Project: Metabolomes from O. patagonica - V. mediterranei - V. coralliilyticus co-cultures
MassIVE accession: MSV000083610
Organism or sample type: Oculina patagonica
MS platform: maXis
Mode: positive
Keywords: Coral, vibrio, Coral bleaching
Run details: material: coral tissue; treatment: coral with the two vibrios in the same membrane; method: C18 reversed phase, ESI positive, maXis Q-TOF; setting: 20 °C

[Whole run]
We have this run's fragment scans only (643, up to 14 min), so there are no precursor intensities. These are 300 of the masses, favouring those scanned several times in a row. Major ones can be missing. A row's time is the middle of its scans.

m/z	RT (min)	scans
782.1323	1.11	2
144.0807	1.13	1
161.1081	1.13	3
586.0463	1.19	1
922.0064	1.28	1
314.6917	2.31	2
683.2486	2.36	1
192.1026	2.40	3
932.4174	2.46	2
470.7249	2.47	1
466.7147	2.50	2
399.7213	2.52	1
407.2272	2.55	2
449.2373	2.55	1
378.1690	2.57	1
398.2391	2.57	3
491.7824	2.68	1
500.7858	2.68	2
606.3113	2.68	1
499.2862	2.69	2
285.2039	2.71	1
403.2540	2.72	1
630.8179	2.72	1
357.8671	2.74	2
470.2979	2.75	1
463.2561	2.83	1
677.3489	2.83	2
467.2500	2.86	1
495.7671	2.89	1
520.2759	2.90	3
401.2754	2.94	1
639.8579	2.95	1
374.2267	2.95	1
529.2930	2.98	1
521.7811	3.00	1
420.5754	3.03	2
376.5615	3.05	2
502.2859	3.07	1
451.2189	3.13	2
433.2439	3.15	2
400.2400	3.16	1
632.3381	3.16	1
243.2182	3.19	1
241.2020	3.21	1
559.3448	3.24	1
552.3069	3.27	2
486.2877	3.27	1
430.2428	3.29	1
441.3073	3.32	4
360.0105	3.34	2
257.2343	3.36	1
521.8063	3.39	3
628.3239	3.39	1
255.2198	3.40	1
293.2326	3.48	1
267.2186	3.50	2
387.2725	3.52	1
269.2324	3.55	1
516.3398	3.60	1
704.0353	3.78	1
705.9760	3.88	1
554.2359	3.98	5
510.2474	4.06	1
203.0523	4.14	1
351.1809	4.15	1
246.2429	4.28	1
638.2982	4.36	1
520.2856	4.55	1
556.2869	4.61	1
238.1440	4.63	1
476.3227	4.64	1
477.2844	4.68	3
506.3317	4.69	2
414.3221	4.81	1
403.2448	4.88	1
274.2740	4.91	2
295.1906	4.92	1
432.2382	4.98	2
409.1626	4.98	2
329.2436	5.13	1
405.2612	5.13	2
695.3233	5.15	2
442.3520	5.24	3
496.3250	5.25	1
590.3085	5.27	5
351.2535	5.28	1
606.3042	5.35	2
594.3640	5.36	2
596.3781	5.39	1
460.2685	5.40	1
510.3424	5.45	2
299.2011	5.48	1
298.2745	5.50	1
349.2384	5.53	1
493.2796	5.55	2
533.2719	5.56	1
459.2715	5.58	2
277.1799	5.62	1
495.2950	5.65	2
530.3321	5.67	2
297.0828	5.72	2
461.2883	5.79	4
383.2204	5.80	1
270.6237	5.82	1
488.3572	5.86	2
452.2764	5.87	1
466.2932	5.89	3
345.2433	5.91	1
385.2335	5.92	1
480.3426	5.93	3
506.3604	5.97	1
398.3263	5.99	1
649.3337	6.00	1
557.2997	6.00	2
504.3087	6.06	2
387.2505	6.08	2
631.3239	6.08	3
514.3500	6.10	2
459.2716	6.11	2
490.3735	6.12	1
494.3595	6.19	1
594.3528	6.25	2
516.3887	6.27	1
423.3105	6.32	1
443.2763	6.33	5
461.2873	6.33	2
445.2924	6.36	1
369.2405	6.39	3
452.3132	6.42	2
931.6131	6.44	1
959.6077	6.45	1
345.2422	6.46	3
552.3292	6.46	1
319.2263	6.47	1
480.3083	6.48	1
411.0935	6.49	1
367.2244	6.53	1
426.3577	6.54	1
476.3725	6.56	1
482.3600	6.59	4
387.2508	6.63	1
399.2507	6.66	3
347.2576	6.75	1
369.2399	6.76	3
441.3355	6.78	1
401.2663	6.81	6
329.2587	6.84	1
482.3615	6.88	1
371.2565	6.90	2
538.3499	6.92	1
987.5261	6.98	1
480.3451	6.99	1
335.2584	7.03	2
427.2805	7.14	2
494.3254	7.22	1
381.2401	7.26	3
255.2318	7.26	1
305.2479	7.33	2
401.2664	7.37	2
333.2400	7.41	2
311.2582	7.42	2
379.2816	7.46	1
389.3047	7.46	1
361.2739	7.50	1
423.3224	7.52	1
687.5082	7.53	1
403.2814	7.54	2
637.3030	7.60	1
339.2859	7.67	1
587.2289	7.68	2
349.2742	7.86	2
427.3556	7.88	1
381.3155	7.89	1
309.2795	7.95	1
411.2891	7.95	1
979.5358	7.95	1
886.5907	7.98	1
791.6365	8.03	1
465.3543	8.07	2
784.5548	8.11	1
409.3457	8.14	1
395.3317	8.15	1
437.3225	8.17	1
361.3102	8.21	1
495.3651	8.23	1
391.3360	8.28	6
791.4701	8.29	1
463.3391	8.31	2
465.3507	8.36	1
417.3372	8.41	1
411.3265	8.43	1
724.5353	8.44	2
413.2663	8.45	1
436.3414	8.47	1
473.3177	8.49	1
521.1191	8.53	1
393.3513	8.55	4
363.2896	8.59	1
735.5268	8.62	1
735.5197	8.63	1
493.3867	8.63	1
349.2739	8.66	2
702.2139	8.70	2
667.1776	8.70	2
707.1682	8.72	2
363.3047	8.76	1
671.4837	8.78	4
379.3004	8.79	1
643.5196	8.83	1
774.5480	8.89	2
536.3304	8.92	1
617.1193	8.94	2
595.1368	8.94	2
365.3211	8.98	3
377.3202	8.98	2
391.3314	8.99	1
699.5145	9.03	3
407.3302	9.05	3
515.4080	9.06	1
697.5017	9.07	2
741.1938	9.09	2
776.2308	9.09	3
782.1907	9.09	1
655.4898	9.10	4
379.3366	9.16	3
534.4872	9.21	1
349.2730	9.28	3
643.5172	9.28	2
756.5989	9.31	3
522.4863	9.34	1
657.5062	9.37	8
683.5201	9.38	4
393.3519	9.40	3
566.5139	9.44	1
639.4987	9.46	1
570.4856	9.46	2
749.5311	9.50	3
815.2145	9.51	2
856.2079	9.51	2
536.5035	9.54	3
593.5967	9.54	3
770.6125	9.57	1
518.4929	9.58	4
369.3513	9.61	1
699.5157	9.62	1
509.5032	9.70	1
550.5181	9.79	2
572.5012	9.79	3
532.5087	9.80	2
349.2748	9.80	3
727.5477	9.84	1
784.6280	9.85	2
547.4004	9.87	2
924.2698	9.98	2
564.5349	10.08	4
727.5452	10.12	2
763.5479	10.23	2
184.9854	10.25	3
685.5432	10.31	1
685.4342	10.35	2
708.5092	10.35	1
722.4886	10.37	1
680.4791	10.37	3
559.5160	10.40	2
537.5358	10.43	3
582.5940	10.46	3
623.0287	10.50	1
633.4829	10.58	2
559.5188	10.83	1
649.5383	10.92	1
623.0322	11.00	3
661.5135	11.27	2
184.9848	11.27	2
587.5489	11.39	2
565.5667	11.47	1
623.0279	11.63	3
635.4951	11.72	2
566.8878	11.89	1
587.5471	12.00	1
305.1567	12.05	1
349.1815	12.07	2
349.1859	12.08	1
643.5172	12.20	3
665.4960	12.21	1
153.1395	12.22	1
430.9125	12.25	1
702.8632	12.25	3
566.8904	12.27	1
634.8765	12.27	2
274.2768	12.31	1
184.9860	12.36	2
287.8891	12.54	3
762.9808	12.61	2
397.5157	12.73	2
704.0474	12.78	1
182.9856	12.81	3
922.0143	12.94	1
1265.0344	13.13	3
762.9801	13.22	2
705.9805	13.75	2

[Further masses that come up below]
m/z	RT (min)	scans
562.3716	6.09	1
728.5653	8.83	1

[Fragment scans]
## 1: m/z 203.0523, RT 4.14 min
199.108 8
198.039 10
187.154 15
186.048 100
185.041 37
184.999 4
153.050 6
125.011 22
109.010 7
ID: Tentatively Diphenylsulfoxide, [O-][S+](c1ccccc1)c1ccccc1 (C12H10OS, [M+H]+). Class: Benzene and substituted derivatives. A better scan would help confirm this.
Peak formulas, by exact mass: m/z 109.010 C6H5S+ (loss of C6H6O); m/z 185.041 C12H9S+ (loss of H2O)
Ranked candidates for C12H10OS [M+H]+: 0.61 Diphenylsulfoxide, [O-][S+](c1ccccc1)c1ccccc1; 0.39 something else

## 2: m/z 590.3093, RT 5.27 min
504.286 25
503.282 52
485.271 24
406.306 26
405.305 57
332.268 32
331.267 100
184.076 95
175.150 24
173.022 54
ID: Ion C28H49NO10P+, likely [M+H]+ of C28H48NO10P; structure open. Class: Glycerophospholipids.
Peak formulas, by exact mass: m/z 184.076 C12H10NO+; m/z 406.306 C21H45NO4P+
Ranked candidates for C28H48NO10P [M+H]+: 0.17 CCCCCc1oc(C=CCCCCCCCCC(=O)OCC(O)COP(=O)(O)OCC(N)C(=O)O)c(C)c1C (in silico); 0.83 something else

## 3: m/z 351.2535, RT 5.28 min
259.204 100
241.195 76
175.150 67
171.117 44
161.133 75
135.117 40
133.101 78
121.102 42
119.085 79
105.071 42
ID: A weak lead: MG 18:4, C21H34O4, [M+H]+.
Peak formulas, by exact mass: m/z 105.071 C8H9+; m/z 119.085 C9H11+; m/z 121.102 C9H13+; m/z 133.101 C10H13+; m/z 135.117 C10H15+; m/z 161.133 C12H17+; m/z 171.117 C13H15+; m/z 175.150 C13H19+; m/z 241.195 C18H25+; m/z 259.204 C18H27O+ (loss of C3H8O3)

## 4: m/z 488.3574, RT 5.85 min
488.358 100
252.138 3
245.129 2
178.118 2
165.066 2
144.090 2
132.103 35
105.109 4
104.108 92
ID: Likely CCCCCCC=CCCCCCCCC(=O)OCC(O)COC(OCC[N+](C)(C)C)C(=O)[O-] or a close isomer (C26H49NO7, [M+H]+).
Peak formulas, by exact mass: m/z 104.108 C5H14NO+; m/z 132.103 C6H14NO2+; m/z 488.358 C26H50NO7+ precursor

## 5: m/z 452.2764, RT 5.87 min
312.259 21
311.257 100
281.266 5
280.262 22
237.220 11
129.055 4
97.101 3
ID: Level 3: LPE 16:1 | C21H42NO7P | [M+H]+. The chain is known only by its carbons and double bonds.
Peak formulas, by exact mass: m/z 237.220 C16H29O+; m/z 280.262 C18H34NO+; m/z 311.257 C19H35O3+

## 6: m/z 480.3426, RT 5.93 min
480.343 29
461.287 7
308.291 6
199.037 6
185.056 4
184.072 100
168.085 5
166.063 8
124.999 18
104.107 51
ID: Probably LPC O-16:1, C24H50NO6P, as [M+H]+.
Peak formulas, by exact mass: m/z 104.107 C5H14NO+; m/z 166.063 C5H13NO3P+; m/z 184.072 C5H15NO4P+; m/z 185.056 C5H14O5P+; m/z 199.037 C5H12O6P+; m/z 480.343 C24H51NO6P+ precursor

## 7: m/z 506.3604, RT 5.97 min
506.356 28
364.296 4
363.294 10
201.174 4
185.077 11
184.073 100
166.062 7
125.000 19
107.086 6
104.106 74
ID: A weak lead: LPC O-18:2, C26H52NO6P, [M+H]+.
Peak formulas, by exact mass: m/z 104.106 C5H14NO+; m/z 107.086 C8H11+; m/z 125.000 C2H6O4P+; m/z 166.062 C5H13NO3P+; m/z 184.073 C5H15NO4P+; m/z 506.356 C26H53NO6P+ precursor

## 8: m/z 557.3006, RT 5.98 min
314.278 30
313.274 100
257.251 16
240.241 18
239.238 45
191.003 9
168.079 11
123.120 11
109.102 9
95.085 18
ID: A weak lead: SQMG 16:0, C25H48O11S, [M+H]+.
Peak formulas, by exact mass: m/z 95.085 C7H11+; m/z 109.102 C8H13+; m/z 239.238 C16H31O+; m/z 313.274 C19H37O3+

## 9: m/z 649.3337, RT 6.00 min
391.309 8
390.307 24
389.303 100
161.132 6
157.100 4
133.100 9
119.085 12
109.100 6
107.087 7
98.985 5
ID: A weak lead: LPI 22:4, C31H53O12P, [M+H]+.
Peak formulas, by exact mass: m/z 98.985 H4O4P+; m/z 109.100 C8H13+; m/z 119.085 C9H11+; m/z 133.100 C10H13+; m/z 157.100 C12H13+; m/z 161.132 C12H17+; m/z 389.303 C25H41O3+

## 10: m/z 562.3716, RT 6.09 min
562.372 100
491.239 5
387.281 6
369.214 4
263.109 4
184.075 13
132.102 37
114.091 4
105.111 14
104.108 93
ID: Likely LDGCC 22:6, CCC=CCC=CCC=CCC=CCC=CCC=CCCC(=O)OCC(O)COC(OCC[N+](C)(C)C)C(=O)[O-] or a close isomer (C32H51NO7, [M+H]+). A better scan would help confirm this.
Peak formulas, by exact mass: m/z 104.108 C5H14NO+; m/z 114.091 C6H12NO+; m/z 132.102 C6H14NO2+; m/z 184.075 C12H10NO+; m/z 562.372 C32H52NO7+ precursor

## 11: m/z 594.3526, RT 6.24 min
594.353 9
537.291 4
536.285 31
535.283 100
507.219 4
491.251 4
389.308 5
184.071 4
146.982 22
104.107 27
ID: A weak lead: LPC 22:4, C30H54NO7P, [M+Na]+.
Peak formulas, by exact mass: m/z 104.107 C5H14NO+; m/z 146.982 C2H5NaO4P+; m/z 535.283 C27H45NaO7P+ (loss of C3H9N); m/z 594.353 C30H54NNaO7P+ precursor

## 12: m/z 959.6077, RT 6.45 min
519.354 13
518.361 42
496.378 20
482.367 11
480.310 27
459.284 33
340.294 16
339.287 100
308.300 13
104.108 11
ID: Probably LPE 18:1, C23H46NO7P, as [2M+H]+. This ion alone may not settle the call.
Peak formulas, by exact mass: m/z 104.108 C5H14NO+; m/z 339.287 C21H39O3+

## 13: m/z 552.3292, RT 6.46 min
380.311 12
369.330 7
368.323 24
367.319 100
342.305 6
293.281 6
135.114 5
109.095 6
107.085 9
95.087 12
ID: Probably LPS 20:1, C26H50NO9P, as [M+H]+.
Peak formulas, by exact mass: m/z 107.085 C8H11+; m/z 367.319 C23H43O3+

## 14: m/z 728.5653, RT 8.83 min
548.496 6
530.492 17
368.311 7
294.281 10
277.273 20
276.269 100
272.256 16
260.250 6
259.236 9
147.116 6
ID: [M+H]+ of HexCer 35:2;O3, C41H77NO9.
Peak formulas, by exact mass: m/z 147.116 C11H15+; m/z 276.269 C19H34N+; m/z 294.281 C19H36NO+; m/z 530.492 C35H64NO2+

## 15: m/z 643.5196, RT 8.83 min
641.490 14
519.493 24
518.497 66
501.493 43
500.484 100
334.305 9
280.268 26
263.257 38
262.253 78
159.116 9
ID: Tentatively CCCCCCCCCC=CCCC=CC(O)C(COP(=O)(O)CCN)NC(=O)CCCCCCCCCCCCCCC or a related isomer (C36H71N2O5P, [M+H]+). Class: Sphingolipids.
Peak formulas, by exact mass: m/z 159.116 C12H15+; m/z 262.253 C18H32N+; m/z 500.484 C34H62NO+
Ranked candidates for C36H71N2O5P [M+H]+: 0.25 CCCCCCCCCC=CCCC=CC(O)C(COP(=O)(O)CCN)NC(=O)CCCCCCCCCCCCCCC; 0.75 something else

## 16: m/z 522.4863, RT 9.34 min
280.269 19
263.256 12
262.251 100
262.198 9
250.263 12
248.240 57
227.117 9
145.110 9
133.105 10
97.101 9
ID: A weak lead: Cer 33:2;O2, C33H63NO3, [M+H]+.
Peak formulas, by exact mass: m/z 97.101 C7H13+; m/z 248.240 C17H30N+; m/z 262.251 C18H32N+

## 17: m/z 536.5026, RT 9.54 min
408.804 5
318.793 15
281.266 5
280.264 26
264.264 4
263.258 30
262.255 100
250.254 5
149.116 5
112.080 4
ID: A weak lead: Cer 34:2;O2, C34H65NO3, [M+H]+. A better scan would help confirm this.
Peak formulas, by exact mass: m/z 250.254 C17H32N+; m/z 262.255 C18H32N+; m/z 280.264 C18H34NO+

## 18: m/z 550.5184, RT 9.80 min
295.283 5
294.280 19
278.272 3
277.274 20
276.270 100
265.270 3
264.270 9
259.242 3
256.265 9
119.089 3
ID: [M+H]+ of Cer 35:2;O2, C35H67NO3.
Peak formulas, by exact mass: m/z 256.265 C16H34NO+; m/z 264.270 C18H34N+; m/z 276.270 C19H34N+; m/z 294.280 C19H36NO+

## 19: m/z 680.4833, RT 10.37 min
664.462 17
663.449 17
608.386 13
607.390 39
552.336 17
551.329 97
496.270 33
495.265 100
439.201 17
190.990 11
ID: Likely Tris(2,4-di-tert-butylphenyl)phosphate, CC(C)(C)c1ccc(OP(=O)(Oc2ccc(C(C)(C)C)cc2C(C)(C)C)Oc2ccc(C(C)(C)C)cc2C(C)(C)C)c(C(C)(C)C)c1 (C42H63O4P, [M+NH4]+). Class: Organic phosphoric acids and derivatives.
Peak formulas, by exact mass: m/z 439.201 C26H32O4P+; m/z 495.265 C30H40O4P+; m/z 551.329 C34H48O4P+; m/z 607.390 C38H56O4P+ (loss of C4H11N); m/z 608.386 C37H55NO4P+ (loss of C5H12); m/z 663.449 C42H64O4P+ (loss of NH3)
Ranked candidates for C42H63O4P [M+NH4]+: 0.80 Tris(2,4-di-tert-butylphenyl)phosphate, CC(C)(C)c1ccc(OP(=O)(Oc2ccc(C(C)(C)C)cc2C(C)(C)C)Oc2ccc(C(C)(C)C)cc2C(C)(C)C)c(C(C)(C)C)c1; 0.20 something else

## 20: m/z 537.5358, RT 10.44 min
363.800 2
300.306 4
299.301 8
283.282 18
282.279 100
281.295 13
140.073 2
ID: Tentatively N-[2-(hexadecanoylamino)ethyl]hexadecanamide, CCCCCCCCCCCCCCCC(=O)NCCNC(=O)CCCCCCCCCCCCCCC or a related isomer (C34H68N2O2, [M+H]+). Class: Fatty Acyls. A better scan would help confirm this.
Peak formulas, by exact mass: m/z 281.295 C18H37N2+; m/z 282.279 C18H36NO+

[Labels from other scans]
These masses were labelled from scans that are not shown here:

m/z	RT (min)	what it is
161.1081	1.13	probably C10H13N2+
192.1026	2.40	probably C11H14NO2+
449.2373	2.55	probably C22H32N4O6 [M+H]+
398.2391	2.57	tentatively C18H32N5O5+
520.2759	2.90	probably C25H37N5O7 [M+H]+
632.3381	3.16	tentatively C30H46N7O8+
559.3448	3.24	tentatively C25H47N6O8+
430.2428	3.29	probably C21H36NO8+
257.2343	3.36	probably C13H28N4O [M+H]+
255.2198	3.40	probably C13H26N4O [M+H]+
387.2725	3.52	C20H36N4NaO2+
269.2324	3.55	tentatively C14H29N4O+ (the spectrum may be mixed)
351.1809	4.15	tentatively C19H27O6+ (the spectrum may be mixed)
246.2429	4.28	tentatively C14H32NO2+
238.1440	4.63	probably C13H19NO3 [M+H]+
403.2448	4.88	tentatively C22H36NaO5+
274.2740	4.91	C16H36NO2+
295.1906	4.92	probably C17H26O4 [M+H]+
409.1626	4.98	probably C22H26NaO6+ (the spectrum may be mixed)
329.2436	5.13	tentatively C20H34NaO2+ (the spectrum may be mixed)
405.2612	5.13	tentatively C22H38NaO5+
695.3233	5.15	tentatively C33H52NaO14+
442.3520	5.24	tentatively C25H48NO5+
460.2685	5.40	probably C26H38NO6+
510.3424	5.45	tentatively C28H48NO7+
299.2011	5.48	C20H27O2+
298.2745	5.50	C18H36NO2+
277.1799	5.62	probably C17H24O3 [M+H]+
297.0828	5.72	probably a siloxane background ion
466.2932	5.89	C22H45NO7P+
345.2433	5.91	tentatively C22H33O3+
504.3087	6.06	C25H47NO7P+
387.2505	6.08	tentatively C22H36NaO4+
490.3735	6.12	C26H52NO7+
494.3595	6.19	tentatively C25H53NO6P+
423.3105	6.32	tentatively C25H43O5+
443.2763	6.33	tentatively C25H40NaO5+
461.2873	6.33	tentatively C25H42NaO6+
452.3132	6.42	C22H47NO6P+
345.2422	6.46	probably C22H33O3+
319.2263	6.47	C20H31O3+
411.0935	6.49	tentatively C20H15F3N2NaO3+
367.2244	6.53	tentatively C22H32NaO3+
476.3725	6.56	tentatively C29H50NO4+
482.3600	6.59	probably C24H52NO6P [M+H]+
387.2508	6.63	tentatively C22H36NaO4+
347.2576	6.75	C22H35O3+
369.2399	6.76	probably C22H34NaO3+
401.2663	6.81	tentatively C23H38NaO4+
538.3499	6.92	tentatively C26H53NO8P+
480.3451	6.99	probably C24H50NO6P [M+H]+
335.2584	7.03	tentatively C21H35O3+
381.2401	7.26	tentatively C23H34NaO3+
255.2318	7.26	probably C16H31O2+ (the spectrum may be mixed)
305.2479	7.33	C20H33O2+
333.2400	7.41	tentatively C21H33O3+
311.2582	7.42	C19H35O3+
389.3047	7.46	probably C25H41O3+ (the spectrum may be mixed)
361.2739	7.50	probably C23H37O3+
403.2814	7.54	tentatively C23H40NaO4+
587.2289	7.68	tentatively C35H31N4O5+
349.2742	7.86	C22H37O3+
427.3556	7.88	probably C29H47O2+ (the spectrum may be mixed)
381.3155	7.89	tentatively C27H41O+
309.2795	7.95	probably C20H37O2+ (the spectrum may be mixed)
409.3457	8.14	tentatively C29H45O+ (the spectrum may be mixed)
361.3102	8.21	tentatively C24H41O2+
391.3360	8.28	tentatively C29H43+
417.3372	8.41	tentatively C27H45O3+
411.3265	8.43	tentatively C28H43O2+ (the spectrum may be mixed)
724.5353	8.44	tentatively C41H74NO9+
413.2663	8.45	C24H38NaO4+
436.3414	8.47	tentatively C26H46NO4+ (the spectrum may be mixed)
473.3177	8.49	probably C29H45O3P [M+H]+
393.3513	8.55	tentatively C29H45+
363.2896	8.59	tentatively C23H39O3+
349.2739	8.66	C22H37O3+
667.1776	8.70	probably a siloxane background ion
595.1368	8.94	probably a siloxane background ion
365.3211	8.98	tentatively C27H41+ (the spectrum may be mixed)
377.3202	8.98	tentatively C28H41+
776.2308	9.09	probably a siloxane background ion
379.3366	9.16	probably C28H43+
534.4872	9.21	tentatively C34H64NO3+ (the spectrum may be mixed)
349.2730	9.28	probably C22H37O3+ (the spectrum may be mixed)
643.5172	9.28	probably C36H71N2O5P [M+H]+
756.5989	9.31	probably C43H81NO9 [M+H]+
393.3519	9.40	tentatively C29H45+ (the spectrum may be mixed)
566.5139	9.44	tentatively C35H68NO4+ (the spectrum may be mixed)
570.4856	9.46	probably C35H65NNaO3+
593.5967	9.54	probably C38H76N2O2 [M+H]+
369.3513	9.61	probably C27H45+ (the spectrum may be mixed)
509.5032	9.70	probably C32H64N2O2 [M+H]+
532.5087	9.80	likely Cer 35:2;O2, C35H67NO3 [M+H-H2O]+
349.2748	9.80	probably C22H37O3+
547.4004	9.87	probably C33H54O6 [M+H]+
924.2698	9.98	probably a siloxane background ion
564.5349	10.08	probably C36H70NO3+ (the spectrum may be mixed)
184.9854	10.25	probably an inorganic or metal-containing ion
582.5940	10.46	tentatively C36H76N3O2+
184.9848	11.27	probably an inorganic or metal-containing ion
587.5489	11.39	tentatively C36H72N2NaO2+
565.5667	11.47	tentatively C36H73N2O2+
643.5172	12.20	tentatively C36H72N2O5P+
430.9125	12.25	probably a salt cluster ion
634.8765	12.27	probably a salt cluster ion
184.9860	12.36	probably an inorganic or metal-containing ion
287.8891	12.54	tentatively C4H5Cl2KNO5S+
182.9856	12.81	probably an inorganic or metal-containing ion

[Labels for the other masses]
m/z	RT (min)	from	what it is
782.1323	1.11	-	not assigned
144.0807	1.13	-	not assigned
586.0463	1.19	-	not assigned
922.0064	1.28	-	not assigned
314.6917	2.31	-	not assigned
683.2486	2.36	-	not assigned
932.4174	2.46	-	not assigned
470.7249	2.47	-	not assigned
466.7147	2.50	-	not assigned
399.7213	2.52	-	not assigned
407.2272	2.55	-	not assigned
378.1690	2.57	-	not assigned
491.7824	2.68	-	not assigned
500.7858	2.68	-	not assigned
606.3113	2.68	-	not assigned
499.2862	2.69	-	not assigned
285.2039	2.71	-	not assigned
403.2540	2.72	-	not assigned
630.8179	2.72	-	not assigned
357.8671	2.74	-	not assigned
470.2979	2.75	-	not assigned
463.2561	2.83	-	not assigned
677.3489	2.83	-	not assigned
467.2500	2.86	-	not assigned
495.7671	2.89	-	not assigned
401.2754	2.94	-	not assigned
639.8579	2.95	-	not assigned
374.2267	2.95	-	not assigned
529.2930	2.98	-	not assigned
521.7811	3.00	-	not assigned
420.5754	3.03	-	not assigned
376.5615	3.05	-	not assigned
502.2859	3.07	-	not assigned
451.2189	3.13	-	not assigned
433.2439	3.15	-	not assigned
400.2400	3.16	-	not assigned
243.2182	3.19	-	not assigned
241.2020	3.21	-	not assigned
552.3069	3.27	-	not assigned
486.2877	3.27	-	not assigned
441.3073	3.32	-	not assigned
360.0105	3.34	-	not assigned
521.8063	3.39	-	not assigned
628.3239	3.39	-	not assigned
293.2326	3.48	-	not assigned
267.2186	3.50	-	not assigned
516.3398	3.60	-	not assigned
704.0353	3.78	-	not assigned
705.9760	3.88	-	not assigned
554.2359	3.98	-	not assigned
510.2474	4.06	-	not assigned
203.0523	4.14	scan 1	tentatively Diphenylsulfoxide, C12H10OS [M+H]+, usually a lab contaminant
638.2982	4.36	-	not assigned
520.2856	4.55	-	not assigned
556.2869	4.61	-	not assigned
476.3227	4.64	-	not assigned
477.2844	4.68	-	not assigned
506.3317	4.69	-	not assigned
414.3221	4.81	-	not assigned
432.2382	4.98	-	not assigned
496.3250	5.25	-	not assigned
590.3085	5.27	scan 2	probably C28H48NO10P [M+H]+
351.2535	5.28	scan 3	tentatively MG 18:4, C21H34O4 [M+H]+
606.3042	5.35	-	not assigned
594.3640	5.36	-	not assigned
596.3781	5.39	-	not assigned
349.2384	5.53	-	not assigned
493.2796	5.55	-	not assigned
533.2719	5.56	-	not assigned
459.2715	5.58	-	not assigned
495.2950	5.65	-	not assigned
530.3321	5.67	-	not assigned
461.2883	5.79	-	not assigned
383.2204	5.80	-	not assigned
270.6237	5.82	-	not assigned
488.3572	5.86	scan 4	likely CCCCCCC=CCCCCCCCC(=O)OCC(O)COC(OCC[N+](C)(C)C)C(=O)[O-] or an isomer, C26H49NO7 [M+H]+
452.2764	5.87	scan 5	LPE 16:1, C21H42NO7P [M+H]+
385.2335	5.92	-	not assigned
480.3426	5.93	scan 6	likely LPC O-16:1, C24H50NO6P [M+H]+
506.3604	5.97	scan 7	tentatively LPC O-18:2, C26H52NO6P [M+H]+
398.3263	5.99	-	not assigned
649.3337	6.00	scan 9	tentatively LPI 22:4, C31H53O12P [M+H]+
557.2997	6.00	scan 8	tentatively SQMG 16:0, C25H48O11S [M+H]+
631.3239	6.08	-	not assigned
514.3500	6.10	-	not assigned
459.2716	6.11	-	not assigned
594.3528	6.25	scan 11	tentatively LPC 22:4, C30H54NO7P [M+Na]+
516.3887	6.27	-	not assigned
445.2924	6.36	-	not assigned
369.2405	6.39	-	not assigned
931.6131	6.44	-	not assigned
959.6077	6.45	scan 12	likely LPE 18:1, C23H46NO7P [2M+H]+
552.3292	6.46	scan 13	likely LPS 20:1, C26H50NO9P [M+H]+
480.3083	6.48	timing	probably [M+H]+ of the molecule that gives 959.6077 (likely LPE 18:1)
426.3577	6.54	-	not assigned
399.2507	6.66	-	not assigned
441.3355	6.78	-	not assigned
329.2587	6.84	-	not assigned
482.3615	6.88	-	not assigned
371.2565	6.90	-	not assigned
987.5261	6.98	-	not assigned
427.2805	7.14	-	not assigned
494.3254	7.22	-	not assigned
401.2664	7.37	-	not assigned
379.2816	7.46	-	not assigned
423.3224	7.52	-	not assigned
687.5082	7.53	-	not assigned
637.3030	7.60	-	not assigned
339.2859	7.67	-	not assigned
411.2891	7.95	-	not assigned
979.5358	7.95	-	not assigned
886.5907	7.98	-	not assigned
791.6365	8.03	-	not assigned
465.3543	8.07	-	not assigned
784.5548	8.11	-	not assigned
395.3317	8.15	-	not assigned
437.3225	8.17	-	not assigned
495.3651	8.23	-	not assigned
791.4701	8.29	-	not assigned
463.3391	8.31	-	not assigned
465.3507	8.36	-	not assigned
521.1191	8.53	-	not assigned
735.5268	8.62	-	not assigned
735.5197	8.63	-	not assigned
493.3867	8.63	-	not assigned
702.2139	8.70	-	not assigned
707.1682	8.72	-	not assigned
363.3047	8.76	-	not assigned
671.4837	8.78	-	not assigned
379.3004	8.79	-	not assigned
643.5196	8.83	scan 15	tentatively CCCCCCCCCC=CCCC=CC(O)C(COP(=O)(O)CCN)NC(=O)CCCCCCCCCCCCCCC or an isomer, C36H71N2O5P [M+H]+
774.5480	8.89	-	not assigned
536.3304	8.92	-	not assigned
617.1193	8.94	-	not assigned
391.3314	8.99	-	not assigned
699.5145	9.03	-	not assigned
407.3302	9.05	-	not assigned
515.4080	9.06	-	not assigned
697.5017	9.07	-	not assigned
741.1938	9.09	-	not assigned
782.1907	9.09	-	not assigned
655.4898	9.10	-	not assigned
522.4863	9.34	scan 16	tentatively Cer 33:2;O2, C33H63NO3 [M+H]+
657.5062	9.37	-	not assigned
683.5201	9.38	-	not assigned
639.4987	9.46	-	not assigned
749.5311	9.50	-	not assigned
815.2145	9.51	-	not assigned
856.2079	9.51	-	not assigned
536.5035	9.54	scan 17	tentatively Cer 34:2;O2, C34H65NO3 [M+H]+
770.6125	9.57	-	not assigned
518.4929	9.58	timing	probably [M+H-H2O]+ of the molecule that gives 536.5035 (tentatively Cer 34:2;O2)
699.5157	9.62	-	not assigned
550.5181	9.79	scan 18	Cer 35:2;O2, C35H67NO3 [M+H]+
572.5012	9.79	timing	probably [M+Na]+ of the molecule that gives 550.5181 (Cer 35:2;O2)
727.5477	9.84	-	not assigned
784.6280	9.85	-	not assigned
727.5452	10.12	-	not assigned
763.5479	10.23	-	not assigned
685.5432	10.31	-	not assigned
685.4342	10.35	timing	probably [M+Na]+ of the molecule that gives 680.4791 (likely Tris(2,4-di-tert-butylphenyl)phosphate), usually a lab contaminant
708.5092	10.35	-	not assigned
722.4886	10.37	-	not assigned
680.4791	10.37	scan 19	likely Tris(2,4-di-tert-butylphenyl)phosphate, C42H63O4P [M+NH4]+, usually a lab contaminant
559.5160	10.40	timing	probably [M+Na]+ of the molecule that gives 537.5358 (tentatively N-[2-(hexadecanoylamino)ethyl]hexadecanamide or an isomer), usually a lab contaminant
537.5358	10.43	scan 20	tentatively N-[2-(hexadecanoylamino)ethyl]hexadecanamide or an isomer, C34H68N2O2 [M+H]+, usually a lab contaminant
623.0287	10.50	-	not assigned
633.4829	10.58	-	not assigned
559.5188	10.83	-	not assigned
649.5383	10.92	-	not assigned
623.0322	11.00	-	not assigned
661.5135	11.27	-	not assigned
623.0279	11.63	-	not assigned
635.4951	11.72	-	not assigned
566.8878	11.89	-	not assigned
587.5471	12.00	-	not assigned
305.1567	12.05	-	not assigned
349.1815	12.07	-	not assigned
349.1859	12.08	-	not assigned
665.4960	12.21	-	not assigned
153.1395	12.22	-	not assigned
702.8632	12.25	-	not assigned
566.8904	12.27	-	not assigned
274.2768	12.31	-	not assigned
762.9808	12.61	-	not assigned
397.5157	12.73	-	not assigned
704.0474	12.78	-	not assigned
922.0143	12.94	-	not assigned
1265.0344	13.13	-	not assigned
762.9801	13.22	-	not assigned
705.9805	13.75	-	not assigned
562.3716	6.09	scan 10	likely LDGCC 22:6 or an isomer, C32H51NO7 [M+H]+
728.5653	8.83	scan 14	HexCer 35:2;O3, C41H77NO9 [M+H]+

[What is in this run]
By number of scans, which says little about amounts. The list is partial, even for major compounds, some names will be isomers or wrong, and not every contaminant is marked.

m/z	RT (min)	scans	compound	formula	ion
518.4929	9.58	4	tentatively Cer 34:2;O2	C34H65NO3	probably [M+H-H2O]+
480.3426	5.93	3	likely LPC O-16:1	C24H50NO6P	[M+H]+
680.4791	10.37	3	likely Tris(2,4-di-tert-butylphenyl)phosphate, usually a lab contaminant	C42H63O4P	[M+NH4]+
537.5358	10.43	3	tentatively N-[2-(hexadecanoylamino)ethyl]hexadecanamide or an isomer, usually a lab contaminant	C34H68N2O2	[M+H]+
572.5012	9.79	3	Cer 35:2;O2	C35H67NO3	probably [M+Na]+
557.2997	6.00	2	tentatively SQMG 16:0	C25H48O11S	[M+H]+
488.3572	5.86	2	likely CCCCCCC=CCCCCCCCC(=O)OCC(O)COC(OCC[N+](C)(C)C)C(=O)[O-] or an isomer	C26H49NO7	[M+H]+
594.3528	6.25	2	tentatively LPC 22:4	C30H54NO7P	[M+Na]+
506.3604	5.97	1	tentatively LPC O-18:2	C26H52NO6P	[M+H]+
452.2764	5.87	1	LPE 16:1	C21H42NO7P	[M+H]+
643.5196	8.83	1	tentatively CCCCCCCCCC=CCCC=CC(O)C(COP(=O)(O)CCN)NC(=O)CCCCCCCCCCCCCCC or an isomer	C36H71N2O5P	[M+H]+
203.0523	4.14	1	tentatively Diphenylsulfoxide, usually a lab contaminant	C12H10OS	[M+H]+
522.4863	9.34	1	tentatively Cer 33:2;O2	C33H63NO3	[M+H]+
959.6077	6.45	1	likely LPE 18:1	C23H46NO7P	[2M+H]+
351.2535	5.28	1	tentatively MG 18:4	C21H34O4	[M+H]+
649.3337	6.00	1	tentatively LPI 22:4	C31H53O12P	[M+H]+
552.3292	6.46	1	likely LPS 20:1	C26H50NO9P	[M+H]+
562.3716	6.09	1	likely LDGCC 22:6 or an isomer	C32H51NO7	[M+H]+
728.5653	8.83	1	HexCer 35:2;O3	C41H77NO9	[M+H]+